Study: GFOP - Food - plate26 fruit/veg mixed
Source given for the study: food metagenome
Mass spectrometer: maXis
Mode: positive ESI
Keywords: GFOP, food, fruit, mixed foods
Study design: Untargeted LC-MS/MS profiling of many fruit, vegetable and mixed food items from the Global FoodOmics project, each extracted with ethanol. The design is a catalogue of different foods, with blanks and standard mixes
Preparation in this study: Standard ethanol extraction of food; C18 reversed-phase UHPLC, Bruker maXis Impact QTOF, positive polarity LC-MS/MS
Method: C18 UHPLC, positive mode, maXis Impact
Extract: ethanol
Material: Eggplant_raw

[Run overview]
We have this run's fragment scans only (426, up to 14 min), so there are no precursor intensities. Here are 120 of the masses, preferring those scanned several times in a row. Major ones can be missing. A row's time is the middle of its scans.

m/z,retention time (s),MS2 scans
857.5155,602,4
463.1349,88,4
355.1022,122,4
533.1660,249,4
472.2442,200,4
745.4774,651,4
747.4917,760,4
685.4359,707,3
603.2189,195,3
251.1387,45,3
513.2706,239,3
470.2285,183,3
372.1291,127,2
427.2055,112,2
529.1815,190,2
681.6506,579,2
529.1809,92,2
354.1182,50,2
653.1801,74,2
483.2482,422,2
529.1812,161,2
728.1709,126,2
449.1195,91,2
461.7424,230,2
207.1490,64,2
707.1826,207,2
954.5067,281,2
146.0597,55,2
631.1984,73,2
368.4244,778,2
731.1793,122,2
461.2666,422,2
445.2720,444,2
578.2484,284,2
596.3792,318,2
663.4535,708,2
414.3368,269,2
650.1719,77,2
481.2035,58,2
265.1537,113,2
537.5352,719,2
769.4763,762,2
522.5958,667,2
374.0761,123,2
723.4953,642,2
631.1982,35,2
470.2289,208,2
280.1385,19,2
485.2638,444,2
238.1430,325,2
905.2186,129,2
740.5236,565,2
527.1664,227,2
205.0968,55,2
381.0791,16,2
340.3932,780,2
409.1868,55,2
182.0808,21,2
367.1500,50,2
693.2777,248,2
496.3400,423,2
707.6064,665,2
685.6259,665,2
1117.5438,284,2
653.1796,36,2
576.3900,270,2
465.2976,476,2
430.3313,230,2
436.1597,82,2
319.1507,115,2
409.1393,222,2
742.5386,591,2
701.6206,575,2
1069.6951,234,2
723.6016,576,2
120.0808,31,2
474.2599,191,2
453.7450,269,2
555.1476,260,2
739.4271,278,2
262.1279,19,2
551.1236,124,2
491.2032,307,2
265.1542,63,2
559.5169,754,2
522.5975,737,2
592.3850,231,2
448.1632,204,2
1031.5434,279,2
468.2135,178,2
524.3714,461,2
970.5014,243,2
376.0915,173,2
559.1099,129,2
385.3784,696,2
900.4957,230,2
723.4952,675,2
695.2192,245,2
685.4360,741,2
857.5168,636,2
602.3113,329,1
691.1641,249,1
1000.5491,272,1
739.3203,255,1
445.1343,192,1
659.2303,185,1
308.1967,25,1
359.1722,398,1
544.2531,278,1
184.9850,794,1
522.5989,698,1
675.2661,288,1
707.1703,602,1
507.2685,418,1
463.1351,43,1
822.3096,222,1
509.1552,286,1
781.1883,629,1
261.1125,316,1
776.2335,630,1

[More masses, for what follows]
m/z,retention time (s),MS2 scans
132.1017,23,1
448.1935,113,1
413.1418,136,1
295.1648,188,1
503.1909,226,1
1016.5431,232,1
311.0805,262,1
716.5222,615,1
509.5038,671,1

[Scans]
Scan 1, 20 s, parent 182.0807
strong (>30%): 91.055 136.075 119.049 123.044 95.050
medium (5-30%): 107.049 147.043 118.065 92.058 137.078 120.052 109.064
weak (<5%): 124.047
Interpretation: Tyrosine, C9H11NO3, [M+H]+, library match (level 2). SMILES NC(Cc1ccc(O)cc1)C(=O)O.
Peak assignments:
m/z 91.055 C7H7+ benzyl/tropylium
m/z 95.050 C6H7O+ from *c1ccc(O)cc1
m/z 107.049 C7H7O+ hydroxybenzyl
m/z 109.064 C7H9O+ from *Cc1ccc(O)cc1
m/z 118.065 C8H8N+ loss of CH2O2 + H2O
m/z 119.049 C8H7O+ loss of CH5NO2
m/z 123.044 C7H7O2+ loss of C2H5NO
m/z 136.075 C8H10NO+ tyrosine immonium
m/z 147.043 C9H7O2+ loss of H2O + NH3

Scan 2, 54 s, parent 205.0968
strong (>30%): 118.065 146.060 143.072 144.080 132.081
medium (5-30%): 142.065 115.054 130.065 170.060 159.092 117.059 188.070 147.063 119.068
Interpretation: Tryptophan, C11H12N2O2, [M+H]+, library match (level 2). SMILES NC(Cc1c[nH]c2ccccc12)C(=O)O. Belongs to Indoles and derivatives.
Peak assignments:
m/z 115.054 C9H7+ loss of C2H6N2O2
m/z 118.065 C8H8N+ from *c1c[nH]c2ccccc12
m/z 130.065 C9H8N+ indolylmethyl (quinolinium)
m/z 132.081 C9H10N+ from *Cc1c[nH]c2ccccc12
m/z 142.065 C10H8N+ loss of CH5NO2
m/z 143.072 C10H9N+•
m/z 144.080 C10H10N+ loss of CH3NO2
m/z 146.060 C9H8NO+ loss of C2H5NO
m/z 159.092 C10H11N2+ tryptophan immonium
m/z 170.060 C11H8NO+ loss of H2O + NH3
m/z 188.070 C11H10NO2+ loss of NH3

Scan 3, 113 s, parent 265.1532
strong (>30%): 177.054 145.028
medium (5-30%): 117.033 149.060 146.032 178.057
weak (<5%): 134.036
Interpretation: [M+H]+, C14H20N2O3, COc1cc(C=CC(=O)NCCCCN)ccc1O, Feruloylputrescine [level 2].
Peak assignments:
m/z 117.033 C8H5O+ loss of C6H16N2O2
m/z 145.028 C9H5O2+
m/z 149.060 C9H9O2+ from *C=Cc1ccc(O)c(OC)c1
m/z 177.054 C10H9O3+ feruloyl acylium

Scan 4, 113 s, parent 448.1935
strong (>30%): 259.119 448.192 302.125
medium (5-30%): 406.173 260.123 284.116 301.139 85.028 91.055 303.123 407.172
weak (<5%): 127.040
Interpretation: Tentatively NC1=NC2NCC(CNc3ccc(C(=O)NC(CCC(=O)O)C(=O)O)cc3)NC2C(=O)N1 (C19H25N7O6, [M+H]+). Class: Carboxylic acids and derivatives.
Ranked candidates for C19H25N7O6 [M+H]+:
NC1=NC2NCC(CNc3ccc(C(=O)NC(CCC(=O)O)C(=O)O)cc3)NC2C(=O)N1 (59%)
something else (41%)
Peak assignments:
m/z 85.028 C4H5O2+
m/z 127.040 C6H7O3+
m/z 259.119 C13H15N4O2+ loss of C6H11N3O4
m/z 284.116 C16H16N2O3+•
m/z 302.125 C14H16N5O3+ loss of C5H10N2O3
m/z 406.173 C18H24N5O6+ loss of CH2N2
m/z 448.192 precursor

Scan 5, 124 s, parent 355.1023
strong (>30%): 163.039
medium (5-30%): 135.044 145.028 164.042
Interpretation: Putatively Chlorogenic Acid (C16H18O9, [M+H]+): O=C(C=Cc1ccc(O)c(O)c1)OC1CC(O)(C(=O)O)CC(O)C1O Could also be Cryptochlorogenic acid (O=C(C=Cc1ccc(O)c(O)c1)OC1C(O)CC(O)(C(=O)O)CC1O).
Peak assignments:
m/z 135.044 C8H7O2+
m/z 145.028 C9H5O2+
m/z 163.039 C9H7O3+ loss of C7H12O6

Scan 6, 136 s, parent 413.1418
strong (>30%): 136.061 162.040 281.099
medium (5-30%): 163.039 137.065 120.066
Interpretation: [M+H]+ of N6-Threonylcarbamoyladenosine (C15H20N6O8); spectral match. CC(O)C(NC(=O)Nc1ncnc2c1ncn2C1OC(CO)C(O)C1O)C(=O)O. Belongs to Nucleosides, nucleotides, and analogues > Purine nucleosides.
Peak assignments:
m/z 120.066 C4H10NO3+ from *NC(C(=O)O)C(C)O
m/z 163.039 C9H7O3+
m/z 281.099 C10H13N6O4+ from *n1cnc2c(NC(=O)NC(C(=O)O)C(C)O)ncnc21

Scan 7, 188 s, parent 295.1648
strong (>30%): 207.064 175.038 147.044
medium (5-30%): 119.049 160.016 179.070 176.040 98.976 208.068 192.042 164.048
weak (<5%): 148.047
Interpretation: [M+H]+ of C15H22N2O4, probably Sinapoylputrescine, COc1cc(C=CC(=O)NCCCCN)cc(OC)c1O.
Ranked candidates for C15H22N2O4 [M+H]+:
Sinapoylputrescine, COc1cc(C=CC(=O)NCCCCN)cc(OC)c1O (76%)
something else (24%)
Peak assignments:
m/z 119.049 C8H7O+ loss of C7H16N2O3
m/z 147.044 C9H7O2+ coumaroyl acylium
m/z 179.070 C10H11O3+ from *C=Cc1cc(OC)c(O)c(OC)c1
m/z 207.064 C11H11O4+ from *C(=O)C=Cc1cc(OC)c(O)c(OC)c1

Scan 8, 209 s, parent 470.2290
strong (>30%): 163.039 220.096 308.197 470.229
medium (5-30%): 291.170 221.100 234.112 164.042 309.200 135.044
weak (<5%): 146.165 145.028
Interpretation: Level 2: Di-caffeoyl-spermidine | C25H31N3O6 | [M+H]+ | c1cc(C=CC(=O)NCCCNCCCCNC(=O)C=Cc2ccc(O)c(O)c2)cc(O)c1O.
Peak assignments:
m/z 146.165 C7H20N3+
m/z 163.039 C9H7O3+ caffeoyl acylium
m/z 220.096 C12H14NO3+ from *CCCNC(=O)C=Cc1ccc(O)c(O)c1
m/z 234.112 C13H16NO3+ from *CCCCNC(=O)C=Cc1ccc(O)c(O)c1
m/z 291.170 C16H23N2O3+ loss of C9H9NO3
m/z 308.197 C16H26N3O3+ loss of C9H6O3
m/z 470.229 precursor

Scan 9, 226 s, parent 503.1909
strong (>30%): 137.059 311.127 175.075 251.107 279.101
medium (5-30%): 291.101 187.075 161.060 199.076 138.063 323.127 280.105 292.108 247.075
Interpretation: C26H32O11, seen as [M+H-H2O]+. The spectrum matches Dehydrodiconiferyl alcohol 4-O-beta-D-glucopyranoside, COc1cc(C2Oc3c(OC)cc(C=CCO)cc3C2CO)ccc1OC1OC(CO)C(O)C(O)C1O (MSI level 2). Stereochemistry is not determined. Compound class: Phenylpropanoids and polyketides > 2-arylbenzofuran flavonoids.
Peak assignments:
m/z 137.059 C8H9O2+
m/z 161.060 C10H9O2+
m/z 175.075 C11H11O2+
m/z 187.075 C12H11O2+
m/z 199.076 C13H11O2+
m/z 247.075 C17H11O2+
m/z 251.107 C17H15O2+
m/z 279.101 C18H15O3+
m/z 291.101 C19H15O3+
m/z 292.108 C19H16O3+•
m/z 311.127 C19H19O4+ loss of C7H12O6
m/z 323.127 C20H19O4+ loss of C6H12O6

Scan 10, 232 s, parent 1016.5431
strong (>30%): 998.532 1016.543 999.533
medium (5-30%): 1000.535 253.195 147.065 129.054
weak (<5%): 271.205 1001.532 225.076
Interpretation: Tentatively CC1CCC2(NC1)OC1CC3C4CC=C5CC(OC6OC(CO)C(OC7OC(C)C(O)C(O)C7OC7OCC(O)C(O)C7O)C(O)C6OC6OC(C)C(O)C(O)C6O)CCC5(C)C4CCC3(C)C1C2CO or a related isomer (C50H81NO20, [M+H]+).
Ranked candidates for C50H81NO20 [M+H]+:
CC1CCC2(NC1)OC1CC3C4CC=C5CC(OC6OC(CO)C(OC7OC(C)C(O)C(O)C7OC7OCC(O)C(O)C7O)C(O)C6OC6OC(C)C(O)C(O)C6O)CCC5(C)C4CCC3(C)C1C2CO (17%)
CC1CNC2(OC3CC4C5CC=C6CC(OC7OC(CO)C(OC8OC(C)C(O)C(O)C8OC8OCC(O)C(O)C8O)C(O)C7OC7OC(C)C(O)C(O)C7O)CCC6(C)C5CCC4(C)C3C2C)C(O)C1 (in silico) (4%)
something else (79%)
Peak assignments:
m/z 129.054 C6H9O3+
m/z 147.065 C6H11O4+
m/z 225.076 C11H13O5+
m/z 253.195 C19H25+
m/z 271.205 C19H27O+
m/z 998.532 C50H80NO19+ loss of H2O
m/z 999.533 C50H81NO19+•
m/z 1016.543 precursor

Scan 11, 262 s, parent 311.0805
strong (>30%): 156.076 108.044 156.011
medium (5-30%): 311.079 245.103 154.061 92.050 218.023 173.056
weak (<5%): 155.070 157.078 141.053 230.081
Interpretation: [M+H]+ of C12H14N4O4S, probably Sulfadimethoxine, COc1cc(NS(=O)(=O)c2ccc(N)cc2)nc(OC)n1.
Ranked candidates for C12H14N4O4S [M+H]+:
Sulfadimethoxine, COc1cc(NS(=O)(=O)c2ccc(N)cc2)nc(OC)n1 (79%)
sulphamoprine, COc1cc(OC)nc(NS(=O)(=O)c2ccc(N)cc2)n1 (9%)
Sulfadoxine, COc1ncnc(NS(=O)(=O)c2ccc(N)cc2)c1OC (5%)
something else (7%)
Peak assignments:
m/z 92.050 C6H6N+ from *c1ccc(N)cc1
m/z 108.044 C6H6NO+
m/z 141.053 C7H9O3+ loss of C5H6N4OS
m/z 154.061 C6H8N3O2+ from *Nc1cc(OC)nc(OC)n1
m/z 155.070 C8H11O3+ loss of C4H4N4OS
m/z 156.011 C6H6NO2S+ from *S(=O)(=O)c1ccc(N)cc1
m/z 156.076 C6H10N3O2+ from *Nc1cc(OC)nc(OC)n1
m/z 173.056 C6H9N2O4+ loss of C6H6N2S
m/z 218.023 C6H8N3O4S+ from *S(=O)(=O)Nc1cc(OC)nc(OC)n1
m/z 245.103 C12H13N4O2+ loss of H2O2S
m/z 311.079 precursor

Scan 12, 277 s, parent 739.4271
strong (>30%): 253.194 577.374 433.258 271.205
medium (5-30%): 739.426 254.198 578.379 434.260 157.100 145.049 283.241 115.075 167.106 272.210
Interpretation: Tentatively CC(CCC1(O)OC2CC3C4CC=C5CC(OC6OC(CO)C(O)C(O)C6O)CCC5(C)C4CCC3(C)C2C1C)COC1OC(CO)C(O)C(O)C1O or a related isomer (C39H64O14, [M+H-H2O]+). Class: Steroids and steroid derivatives.
Ranked candidates:
CC(CCC1(O)OC2CC3C4CC=C5CC(OC6OC(CO)C(O)C(O)C6O)CCC5(C)C4CCC3(C)C2C1C)COC1OC(CO)C(O)C(O)C1O as [M+H-H2O]+ (13%)
Funkioside C, CC1CCC2(OC1)OC1CC3C4CC=C5CC(OC6OC(CO)C(OC7OC(CO)C(O)C(O)C7O)C(O)C6O)CCC5(C)C4CCC3(C)C1C2C as [M+H]+ (13%)
Melongoside F, CC1CCC2(OC1)OC1CC3C4CC=C5CC(OC6OC(CO)C(O)C(O)C6OC6OC(CO)C(O)C(O)C6O)CCC5(C)C4CCC3(C)C1C2C as [M+H]+ (7%)
CC1CCC2(OC1)OC1CC3C4CC=C5CC(OC6OC(CO)C(O)C(OC7OC(CO)C(O)C(O)C7O)C6O)CCC5(C)C4CCC3(C)C1C2C as [M+H]+ (4%)
something else (63%)
Peak assignments:
m/z 115.075 C6H11O2+
m/z 145.049 C6H9O4+
m/z 157.100 C12H13+
m/z 167.106 C10H15O2+
m/z 253.194 C19H25+
m/z 271.205 C19H27O+
m/z 283.241 C21H31+
m/z 433.258 C25H37O6+
m/z 577.374 C33H53O8+ loss of C6H10O5
m/z 739.426 precursor

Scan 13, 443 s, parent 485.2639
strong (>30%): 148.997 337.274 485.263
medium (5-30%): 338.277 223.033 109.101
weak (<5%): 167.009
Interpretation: Tentatively CCCCCC=CCC=CCCCCCCCC(=O)OCC(O)COP(=O)(O)OCC or a related isomer (C23H43O7P, [M+Na]+). Class: Glycerophospholipids.
Ranked candidates for C23H43O7P [M+Na]+:
CCCCCC=CCC=CCCCCCCCC(=O)OCC(O)COP(=O)(O)OCC (35%)
CCCCCC=CCC=CCCCCCCCC(=O)OCC(O)COP(=O)(OC)OC (in silico) (7%)
something else (58%)
Peak assignments:
m/z 109.101 C8H13+
m/z 148.997 C2H7NaO4P+
m/z 223.033 C5H13NaO6P+
m/z 337.274 C21H37O3+ loss of C2H6NaO4P
m/z 485.263 precursor

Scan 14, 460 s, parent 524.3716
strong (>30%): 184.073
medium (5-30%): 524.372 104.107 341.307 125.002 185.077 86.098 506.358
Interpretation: Level 3: LPC 18:0 | C26H54NO7P | [M+H]+.
Peak assignments:
m/z 104.107 C5H14NO+
m/z 184.073 C5H15NO4P+
m/z 506.358 C26H53NO6P+ loss of H2O
m/z 524.372 precursor

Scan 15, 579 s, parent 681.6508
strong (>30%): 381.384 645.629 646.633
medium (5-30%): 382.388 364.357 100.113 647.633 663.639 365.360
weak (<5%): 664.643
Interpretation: Tentatively CCCCCCC(O)CCCCCCCCCCC(=O)NCCCCCCNC(=O)CCCCCCCCCCC(O)CCCCCC or a related isomer (C42H84N2O4, [M+H]+). Class: Fatty Acyls.
Peak assignments:
m/z 100.113 C6H14N+
m/z 364.357 C24H46NO+
m/z 381.384 C24H49N2O+
m/z 645.629 C42H81N2O2+ loss of 2 H2O
m/z 663.639 C42H83N2O3+ loss of H2O

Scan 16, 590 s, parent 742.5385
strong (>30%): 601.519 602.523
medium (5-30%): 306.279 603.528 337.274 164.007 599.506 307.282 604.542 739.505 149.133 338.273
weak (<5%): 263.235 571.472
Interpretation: PE 36:3, C41H76NO8P, [M+H]+; phosphatidylethanolamine by its class-specific fragments.
Peak assignments:
m/z 263.235 C18H31O+
m/z 306.279 C20H36NO+
m/z 337.274 C21H37O3+
m/z 571.472 C37H63O4+
m/z 599.506 C39H67O4+
m/z 601.519 C39H69O4+ loss of C2H8NO4P

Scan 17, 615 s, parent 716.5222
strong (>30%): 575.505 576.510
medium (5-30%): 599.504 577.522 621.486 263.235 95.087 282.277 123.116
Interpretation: Lipid: PE 34:2 (C39H74NO8P, [M+H]+). Sum composition; the individual chains are not resolved.
Peak assignments:
m/z 123.116 C9H15+
m/z 263.235 C18H31O+
m/z 575.505 C37H67O4+ loss of C2H8NO4P
m/z 621.486 C34H70O7P+ loss of C5H5NO

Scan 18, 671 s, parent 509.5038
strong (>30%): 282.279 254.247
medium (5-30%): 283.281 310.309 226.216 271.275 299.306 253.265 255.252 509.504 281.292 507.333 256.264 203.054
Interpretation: Tentatively N-[2-(tetradecanoylamino)ethyl]hexadecanamide, CCCCCCCCCCCCCCCC(=O)NCCNC(=O)CCCCCCCCCCCCC or a related isomer (C32H64N2O2, [M+H]+).
Peak assignments:
m/z 226.216 C14H28NO+
m/z 253.265 C16H33N2+
m/z 254.247 C16H32NO+
m/z 256.264 C16H34NO+
m/z 271.275 C16H35N2O+
m/z 282.279 C18H36NO+
m/z 299.306 C18H39N2O+
m/z 310.309 C20H40NO+ loss of C12H25NO
m/z 509.504 precursor

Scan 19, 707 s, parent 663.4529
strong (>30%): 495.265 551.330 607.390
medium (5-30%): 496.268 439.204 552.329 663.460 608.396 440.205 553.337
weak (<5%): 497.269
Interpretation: [M+H]+, C42H63O4P, CC(C)(C)c1ccc(OP(=O)(Oc2ccc(C(C)(C)C)cc2C(C)(C)C)Oc2ccc(C(C)(C)C)cc2C(C)(C)C)c(C(C)(C)C)c1, Tris(2,4-di-tert-butylphenyl)phosphate [level 2].
Peak assignments:
m/z 439.204 C26H32O4P+
m/z 495.265 C30H40O4P+ loss of C12H24
m/z 551.330 C34H48O4P+ loss of C8H16
m/z 607.390 C38H56O4P+ loss of C4H8
m/z 663.460 precursor

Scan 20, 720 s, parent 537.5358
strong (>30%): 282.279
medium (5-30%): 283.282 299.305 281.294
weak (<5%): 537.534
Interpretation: Tentatively N-[2-(hexadecanoylamino)ethyl]hexadecanamide, CCCCCCCCCCCCCCCC(=O)NCCNC(=O)CCCCCCCCCCCCCCC or a related isomer (C34H68N2O2, [M+H]+). Class: Fatty Acyls.
Peak assignments:
m/z 281.294 C18H37N2+
m/z 282.279 C18H36NO+
m/z 299.305 C18H39N2O+
m/z 537.534 precursor

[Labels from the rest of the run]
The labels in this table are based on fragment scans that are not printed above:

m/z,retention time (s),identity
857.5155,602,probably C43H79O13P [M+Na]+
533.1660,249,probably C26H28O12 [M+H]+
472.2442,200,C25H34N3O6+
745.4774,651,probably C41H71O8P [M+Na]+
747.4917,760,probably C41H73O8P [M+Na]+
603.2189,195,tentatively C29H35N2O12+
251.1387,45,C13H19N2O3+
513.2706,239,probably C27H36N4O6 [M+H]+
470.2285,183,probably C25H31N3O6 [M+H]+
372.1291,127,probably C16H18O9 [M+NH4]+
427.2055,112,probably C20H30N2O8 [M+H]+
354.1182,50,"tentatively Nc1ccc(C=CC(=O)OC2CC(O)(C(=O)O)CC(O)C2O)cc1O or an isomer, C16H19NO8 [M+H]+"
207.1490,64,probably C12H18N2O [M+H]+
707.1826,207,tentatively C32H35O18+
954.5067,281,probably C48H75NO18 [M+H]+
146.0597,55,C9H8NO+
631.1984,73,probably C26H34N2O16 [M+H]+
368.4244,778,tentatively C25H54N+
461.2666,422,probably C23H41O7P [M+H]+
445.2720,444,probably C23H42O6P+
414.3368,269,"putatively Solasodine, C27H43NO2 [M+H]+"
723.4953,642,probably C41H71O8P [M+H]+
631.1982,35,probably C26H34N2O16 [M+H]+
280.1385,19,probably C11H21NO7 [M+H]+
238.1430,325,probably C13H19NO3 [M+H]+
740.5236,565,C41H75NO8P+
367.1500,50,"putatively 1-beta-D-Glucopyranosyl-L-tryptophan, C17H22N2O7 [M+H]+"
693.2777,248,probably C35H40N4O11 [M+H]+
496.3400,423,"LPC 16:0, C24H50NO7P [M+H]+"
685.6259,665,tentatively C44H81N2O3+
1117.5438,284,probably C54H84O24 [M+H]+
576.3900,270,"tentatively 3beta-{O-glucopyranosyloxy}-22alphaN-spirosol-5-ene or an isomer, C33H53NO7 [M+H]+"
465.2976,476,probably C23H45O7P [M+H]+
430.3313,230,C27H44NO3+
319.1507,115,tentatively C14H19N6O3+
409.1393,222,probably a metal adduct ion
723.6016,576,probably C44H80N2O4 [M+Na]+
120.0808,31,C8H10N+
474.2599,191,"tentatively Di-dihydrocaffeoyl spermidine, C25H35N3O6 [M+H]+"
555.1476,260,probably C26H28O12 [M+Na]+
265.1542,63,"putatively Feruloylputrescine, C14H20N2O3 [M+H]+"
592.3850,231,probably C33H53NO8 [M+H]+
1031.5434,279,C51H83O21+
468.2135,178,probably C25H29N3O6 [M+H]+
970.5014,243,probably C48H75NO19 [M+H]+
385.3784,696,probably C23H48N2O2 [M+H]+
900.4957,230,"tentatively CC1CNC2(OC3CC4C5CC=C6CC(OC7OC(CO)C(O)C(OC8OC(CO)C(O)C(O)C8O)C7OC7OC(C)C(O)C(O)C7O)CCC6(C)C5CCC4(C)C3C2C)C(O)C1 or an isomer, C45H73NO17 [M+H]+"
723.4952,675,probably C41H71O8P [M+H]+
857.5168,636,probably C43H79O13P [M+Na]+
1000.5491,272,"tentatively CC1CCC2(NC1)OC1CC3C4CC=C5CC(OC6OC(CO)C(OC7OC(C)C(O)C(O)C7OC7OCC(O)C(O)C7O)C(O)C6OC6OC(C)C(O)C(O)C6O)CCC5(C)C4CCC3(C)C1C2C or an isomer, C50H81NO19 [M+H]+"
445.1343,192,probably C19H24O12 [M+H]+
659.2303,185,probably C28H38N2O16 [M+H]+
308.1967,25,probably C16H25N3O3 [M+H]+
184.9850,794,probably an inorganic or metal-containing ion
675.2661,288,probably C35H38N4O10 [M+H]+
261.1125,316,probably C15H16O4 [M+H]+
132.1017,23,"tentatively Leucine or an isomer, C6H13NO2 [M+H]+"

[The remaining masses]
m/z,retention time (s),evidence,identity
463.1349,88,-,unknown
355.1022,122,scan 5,"putatively Chlorogenic Acid or an isomer, C16H18O9 [M+H]+"
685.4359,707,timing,"probably [M+Na]+ of the molecule that gives 663.4535 (putatively Tris(2,4-di-tert-butylphenyl)phosphate), usually a lab contaminant"
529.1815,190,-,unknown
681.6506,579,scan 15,"tentatively CCCCCCC(O)CCCCCCCCCCC(=O)NCCCCCCNC(=O)CCCCCCCCCCC(O)CCCCCC or an isomer, C42H84N2O4 [M+H]+, usually a lab contaminant"
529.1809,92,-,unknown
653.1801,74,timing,probably [M+Na]+ of the molecule that gives 631.1984 (C26H34N2O16)
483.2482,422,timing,probably [M+Na]+ of the molecule that gives 461.2666 (C23H41O7P)
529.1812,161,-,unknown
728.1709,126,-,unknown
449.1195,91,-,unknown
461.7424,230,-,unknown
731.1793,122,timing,probably [2M+Na]+ of the molecule that gives 355.1022 (putatively Chlorogenic Acid or an isomer)
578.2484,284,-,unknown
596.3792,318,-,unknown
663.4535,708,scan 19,"putatively Tris(2,4-di-tert-butylphenyl)phosphate, C42H63O4P [M+H]+, usually a lab contaminant"
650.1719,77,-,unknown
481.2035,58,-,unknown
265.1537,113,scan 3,"putatively Feruloylputrescine, C14H20N2O3 [M+H]+"
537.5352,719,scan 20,"tentatively N-[2-(hexadecanoylamino)ethyl]hexadecanamide or an isomer, C34H68N2O2 [M+H]+, usually a lab contaminant"
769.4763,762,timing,probably [M+2Na-H]+ of the molecule that gives 747.4917 (C41H73O8P)
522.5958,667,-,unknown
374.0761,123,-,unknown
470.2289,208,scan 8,"putatively Di-caffeoyl-spermidine, C25H31N3O6 [M+H]+"
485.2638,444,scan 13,"tentatively CCCCCC=CCC=CCCCCCCCC(=O)OCC(O)COP(=O)(O)OCC or an isomer, C23H43O7P [M+Na]+"
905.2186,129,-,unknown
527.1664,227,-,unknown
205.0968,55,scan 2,"putatively Tryptophan, C11H12N2O2 [M+H]+"
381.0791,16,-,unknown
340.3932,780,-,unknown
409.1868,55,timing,probably [2M+H]+ of the molecule that gives 205.0968 (putatively Tryptophan)
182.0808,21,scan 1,"putatively Tyrosine, C9H11NO3 [M+H]+"
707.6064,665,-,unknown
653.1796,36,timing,probably [M+Na]+ of the molecule that gives 631.1982 (C26H34N2O16)
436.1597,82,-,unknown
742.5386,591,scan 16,"PE 36:3, C41H76NO8P [M+H]+"
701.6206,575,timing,probably [M+H]+ of the molecule that gives 723.6016 (C44H80N2O4)
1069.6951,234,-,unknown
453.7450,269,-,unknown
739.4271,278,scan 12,"tentatively CC(CCC1(O)OC2CC3C4CC=C5CC(OC6OC(CO)C(O)C(O)C6O)CCC5(C)C4CCC3(C)C2C1C)COC1OC(CO)C(O)C(O)C1O or an isomer, C39H64O14 [M+H-H2O]+"
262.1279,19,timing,probably [M+H-H2O]+ of the molecule that gives 280.1385 (C11H21NO7)
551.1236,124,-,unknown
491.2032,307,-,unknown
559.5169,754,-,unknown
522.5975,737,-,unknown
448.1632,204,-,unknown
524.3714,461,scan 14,"LPC 18:0, C26H54NO7P [M+H]+"
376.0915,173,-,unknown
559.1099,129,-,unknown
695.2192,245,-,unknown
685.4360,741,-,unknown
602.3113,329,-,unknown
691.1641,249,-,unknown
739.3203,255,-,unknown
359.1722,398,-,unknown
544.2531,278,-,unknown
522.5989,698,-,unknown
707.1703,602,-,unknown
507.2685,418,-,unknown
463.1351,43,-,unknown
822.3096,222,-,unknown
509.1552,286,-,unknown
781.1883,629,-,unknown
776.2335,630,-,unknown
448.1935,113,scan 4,"tentatively NC1=NC2NCC(CNc3ccc(C(=O)NC(CCC(=O)O)C(=O)O)cc3)NC2C(=O)N1, C19H25N7O6 [M+H]+"
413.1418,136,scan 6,"putatively N6-Threonylcarbamoyladenosine, C15H20N6O8 [M+H]+"
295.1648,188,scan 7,"likely Sinapoylputrescine, C15H22N2O4 [M+H]+"
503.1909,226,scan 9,"putatively Dehydrodiconiferyl alcohol 4-O-beta-D-glucopyranoside or an isomer, C26H32O11 [M+H-H2O]+"
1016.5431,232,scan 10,"tentatively CC1CCC2(NC1)OC1CC3C4CC=C5CC(OC6OC(CO)C(OC7OC(C)C(O)C(O)C7OC7OCC(O)C(O)C7O)C(O)C6OC6OC(C)C(O)C(O)C6O)CCC5(C)C4CCC3(C)C1C2CO or an isomer, C50H81NO20 [M+H]+"
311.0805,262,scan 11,"likely Sulfadimethoxine, C12H14N4O4S [M+H]+, often an added standard"
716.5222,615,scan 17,"PE 34:2, C39H74NO8P [M+H]+"
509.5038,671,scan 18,"tentatively N-[2-(tetradecanoylamino)ethyl]hexadecanamide or an isomer, C32H64N2O2 [M+H]+, usually a lab contaminant"

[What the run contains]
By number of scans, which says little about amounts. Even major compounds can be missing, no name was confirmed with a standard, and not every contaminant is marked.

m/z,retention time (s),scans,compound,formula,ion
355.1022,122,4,putatively Chlorogenic Acid or an isomer,C16H18O9,[M+H]+
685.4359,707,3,"putatively Tris(2,4-di-tert-butylphenyl)phosphate, usually a lab contaminant",C42H63O4P,probably [M+Na]+
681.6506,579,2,"tentatively CCCCCCC(O)CCCCCCCCCCC(=O)NCCCCCCNC(=O)CCCCCCCCCCC(O)CCCCCC or an isomer, usually a lab contaminant",C42H84N2O4,[M+H]+
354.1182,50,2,tentatively Nc1ccc(C=CC(=O)OC2CC(O)(C(=O)O)CC(O)C2O)cc1O or an isomer,C16H19NO8,[M+H]+
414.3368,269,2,putatively Solasodine,C27H43NO2,[M+H]+
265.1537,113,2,putatively Feruloylputrescine,C14H20N2O3,[M+H]+
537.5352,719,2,"tentatively N-[2-(hexadecanoylamino)ethyl]hexadecanamide or an isomer, usually a lab contaminant",C34H68N2O2,[M+H]+
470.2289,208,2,putatively Di-caffeoyl-spermidine,C25H31N3O6,[M+H]+
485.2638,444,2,tentatively CCCCCC=CCC=CCCCCCCCC(=O)OCC(O)COP(=O)(O)OCC or an isomer,C23H43O7P,[M+Na]+
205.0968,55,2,putatively Tryptophan,C11H12N2O2,[M+H]+
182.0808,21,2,putatively Tyrosine,C9H11NO3,[M+H]+
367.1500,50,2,putatively 1-beta-D-Glucopyranosyl-L-tryptophan,C17H22N2O7,[M+H]+
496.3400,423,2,LPC 16:0,C24H50NO7P,[M+H]+
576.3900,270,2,tentatively 3beta-{O-glucopyranosyloxy}-22alphaN-spirosol-5-ene or an isomer,C33H53NO7,[M+H]+
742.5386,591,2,PE 36:3,C41H76NO8P,[M+H]+
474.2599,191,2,tentatively Di-dihydrocaffeoyl spermidine,C25H35N3O6,[M+H]+
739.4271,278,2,tentatively CC(CCC1(O)OC2CC3C4CC=C5CC(OC6OC(CO)C(O)C(O)C6O)CCC5(C)C4CCC3(C)C2C1C)COC1OC(CO)C(O)C(O)C1O or an isomer,C39H64O14,[M+H-H2O]+
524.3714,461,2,LPC 18:0,C26H54NO7P,[M+H]+
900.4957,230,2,tentatively CC1CNC2(OC3CC4C5CC=C6CC(OC7OC(CO)C(O)C(OC8OC(CO)C(O)C(O)C8O)C7OC7OC(C)C(O)C(O)C7O)CCC6(C)C5CCC4(C)C3C2C)C(O)C1 or an isomer,C45H73NO17,[M+H]+
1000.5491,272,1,tentatively CC1CCC2(NC1)OC1CC3C4CC=C5CC(OC6OC(CO)C(OC7OC(C)C(O)C(O)C7OC7OCC(O)C(O)C7O)C(O)C6OC6OC(C)C(O)C(O)C6O)CCC5(C)C4CCC3(C)C1C2C or an isomer,C50H81NO19,[M+H]+
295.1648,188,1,likely Sinapoylputrescine,C15H22N2O4,[M+H]+
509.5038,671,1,"tentatively N-[2-(tetradecanoylamino)ethyl]hexadecanamide or an isomer, usually a lab contaminant",C32H64N2O2,[M+H]+
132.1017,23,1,tentatively Leucine or an isomer,C6H13NO2,[M+H]+
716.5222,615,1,PE 34:2,C39H74NO8P,[M+H]+
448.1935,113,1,tentatively NC1=NC2NCC(CNc3ccc(C(=O)NC(CCC(=O)O)C(=O)O)cc3)NC2C(=O)N1,C19H25N7O6,[M+H]+
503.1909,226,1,putatively Dehydrodiconiferyl alcohol 4-O-beta-D-glucopyranoside or an isomer,C26H32O11,[M+H-H2O]+
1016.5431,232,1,tentatively CC1CCC2(NC1)OC1CC3C4CC=C5CC(OC6OC(CO)C(OC7OC(C)C(O)C(O)C7OC7OCC(O)C(O)C7O)C(O)C6OC6OC(C)C(O)C(O)C6O)CCC5(C)C4CCC3(C)C1C2CO or an isomer,C50H81NO20,[M+H]+
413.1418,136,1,putatively N6-Threonylcarbamoyladenosine,C15H20N6O8,[M+H]+
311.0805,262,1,"likely Sulfadimethoxine, often an added standard",C12H14N4O4S,[M+H]+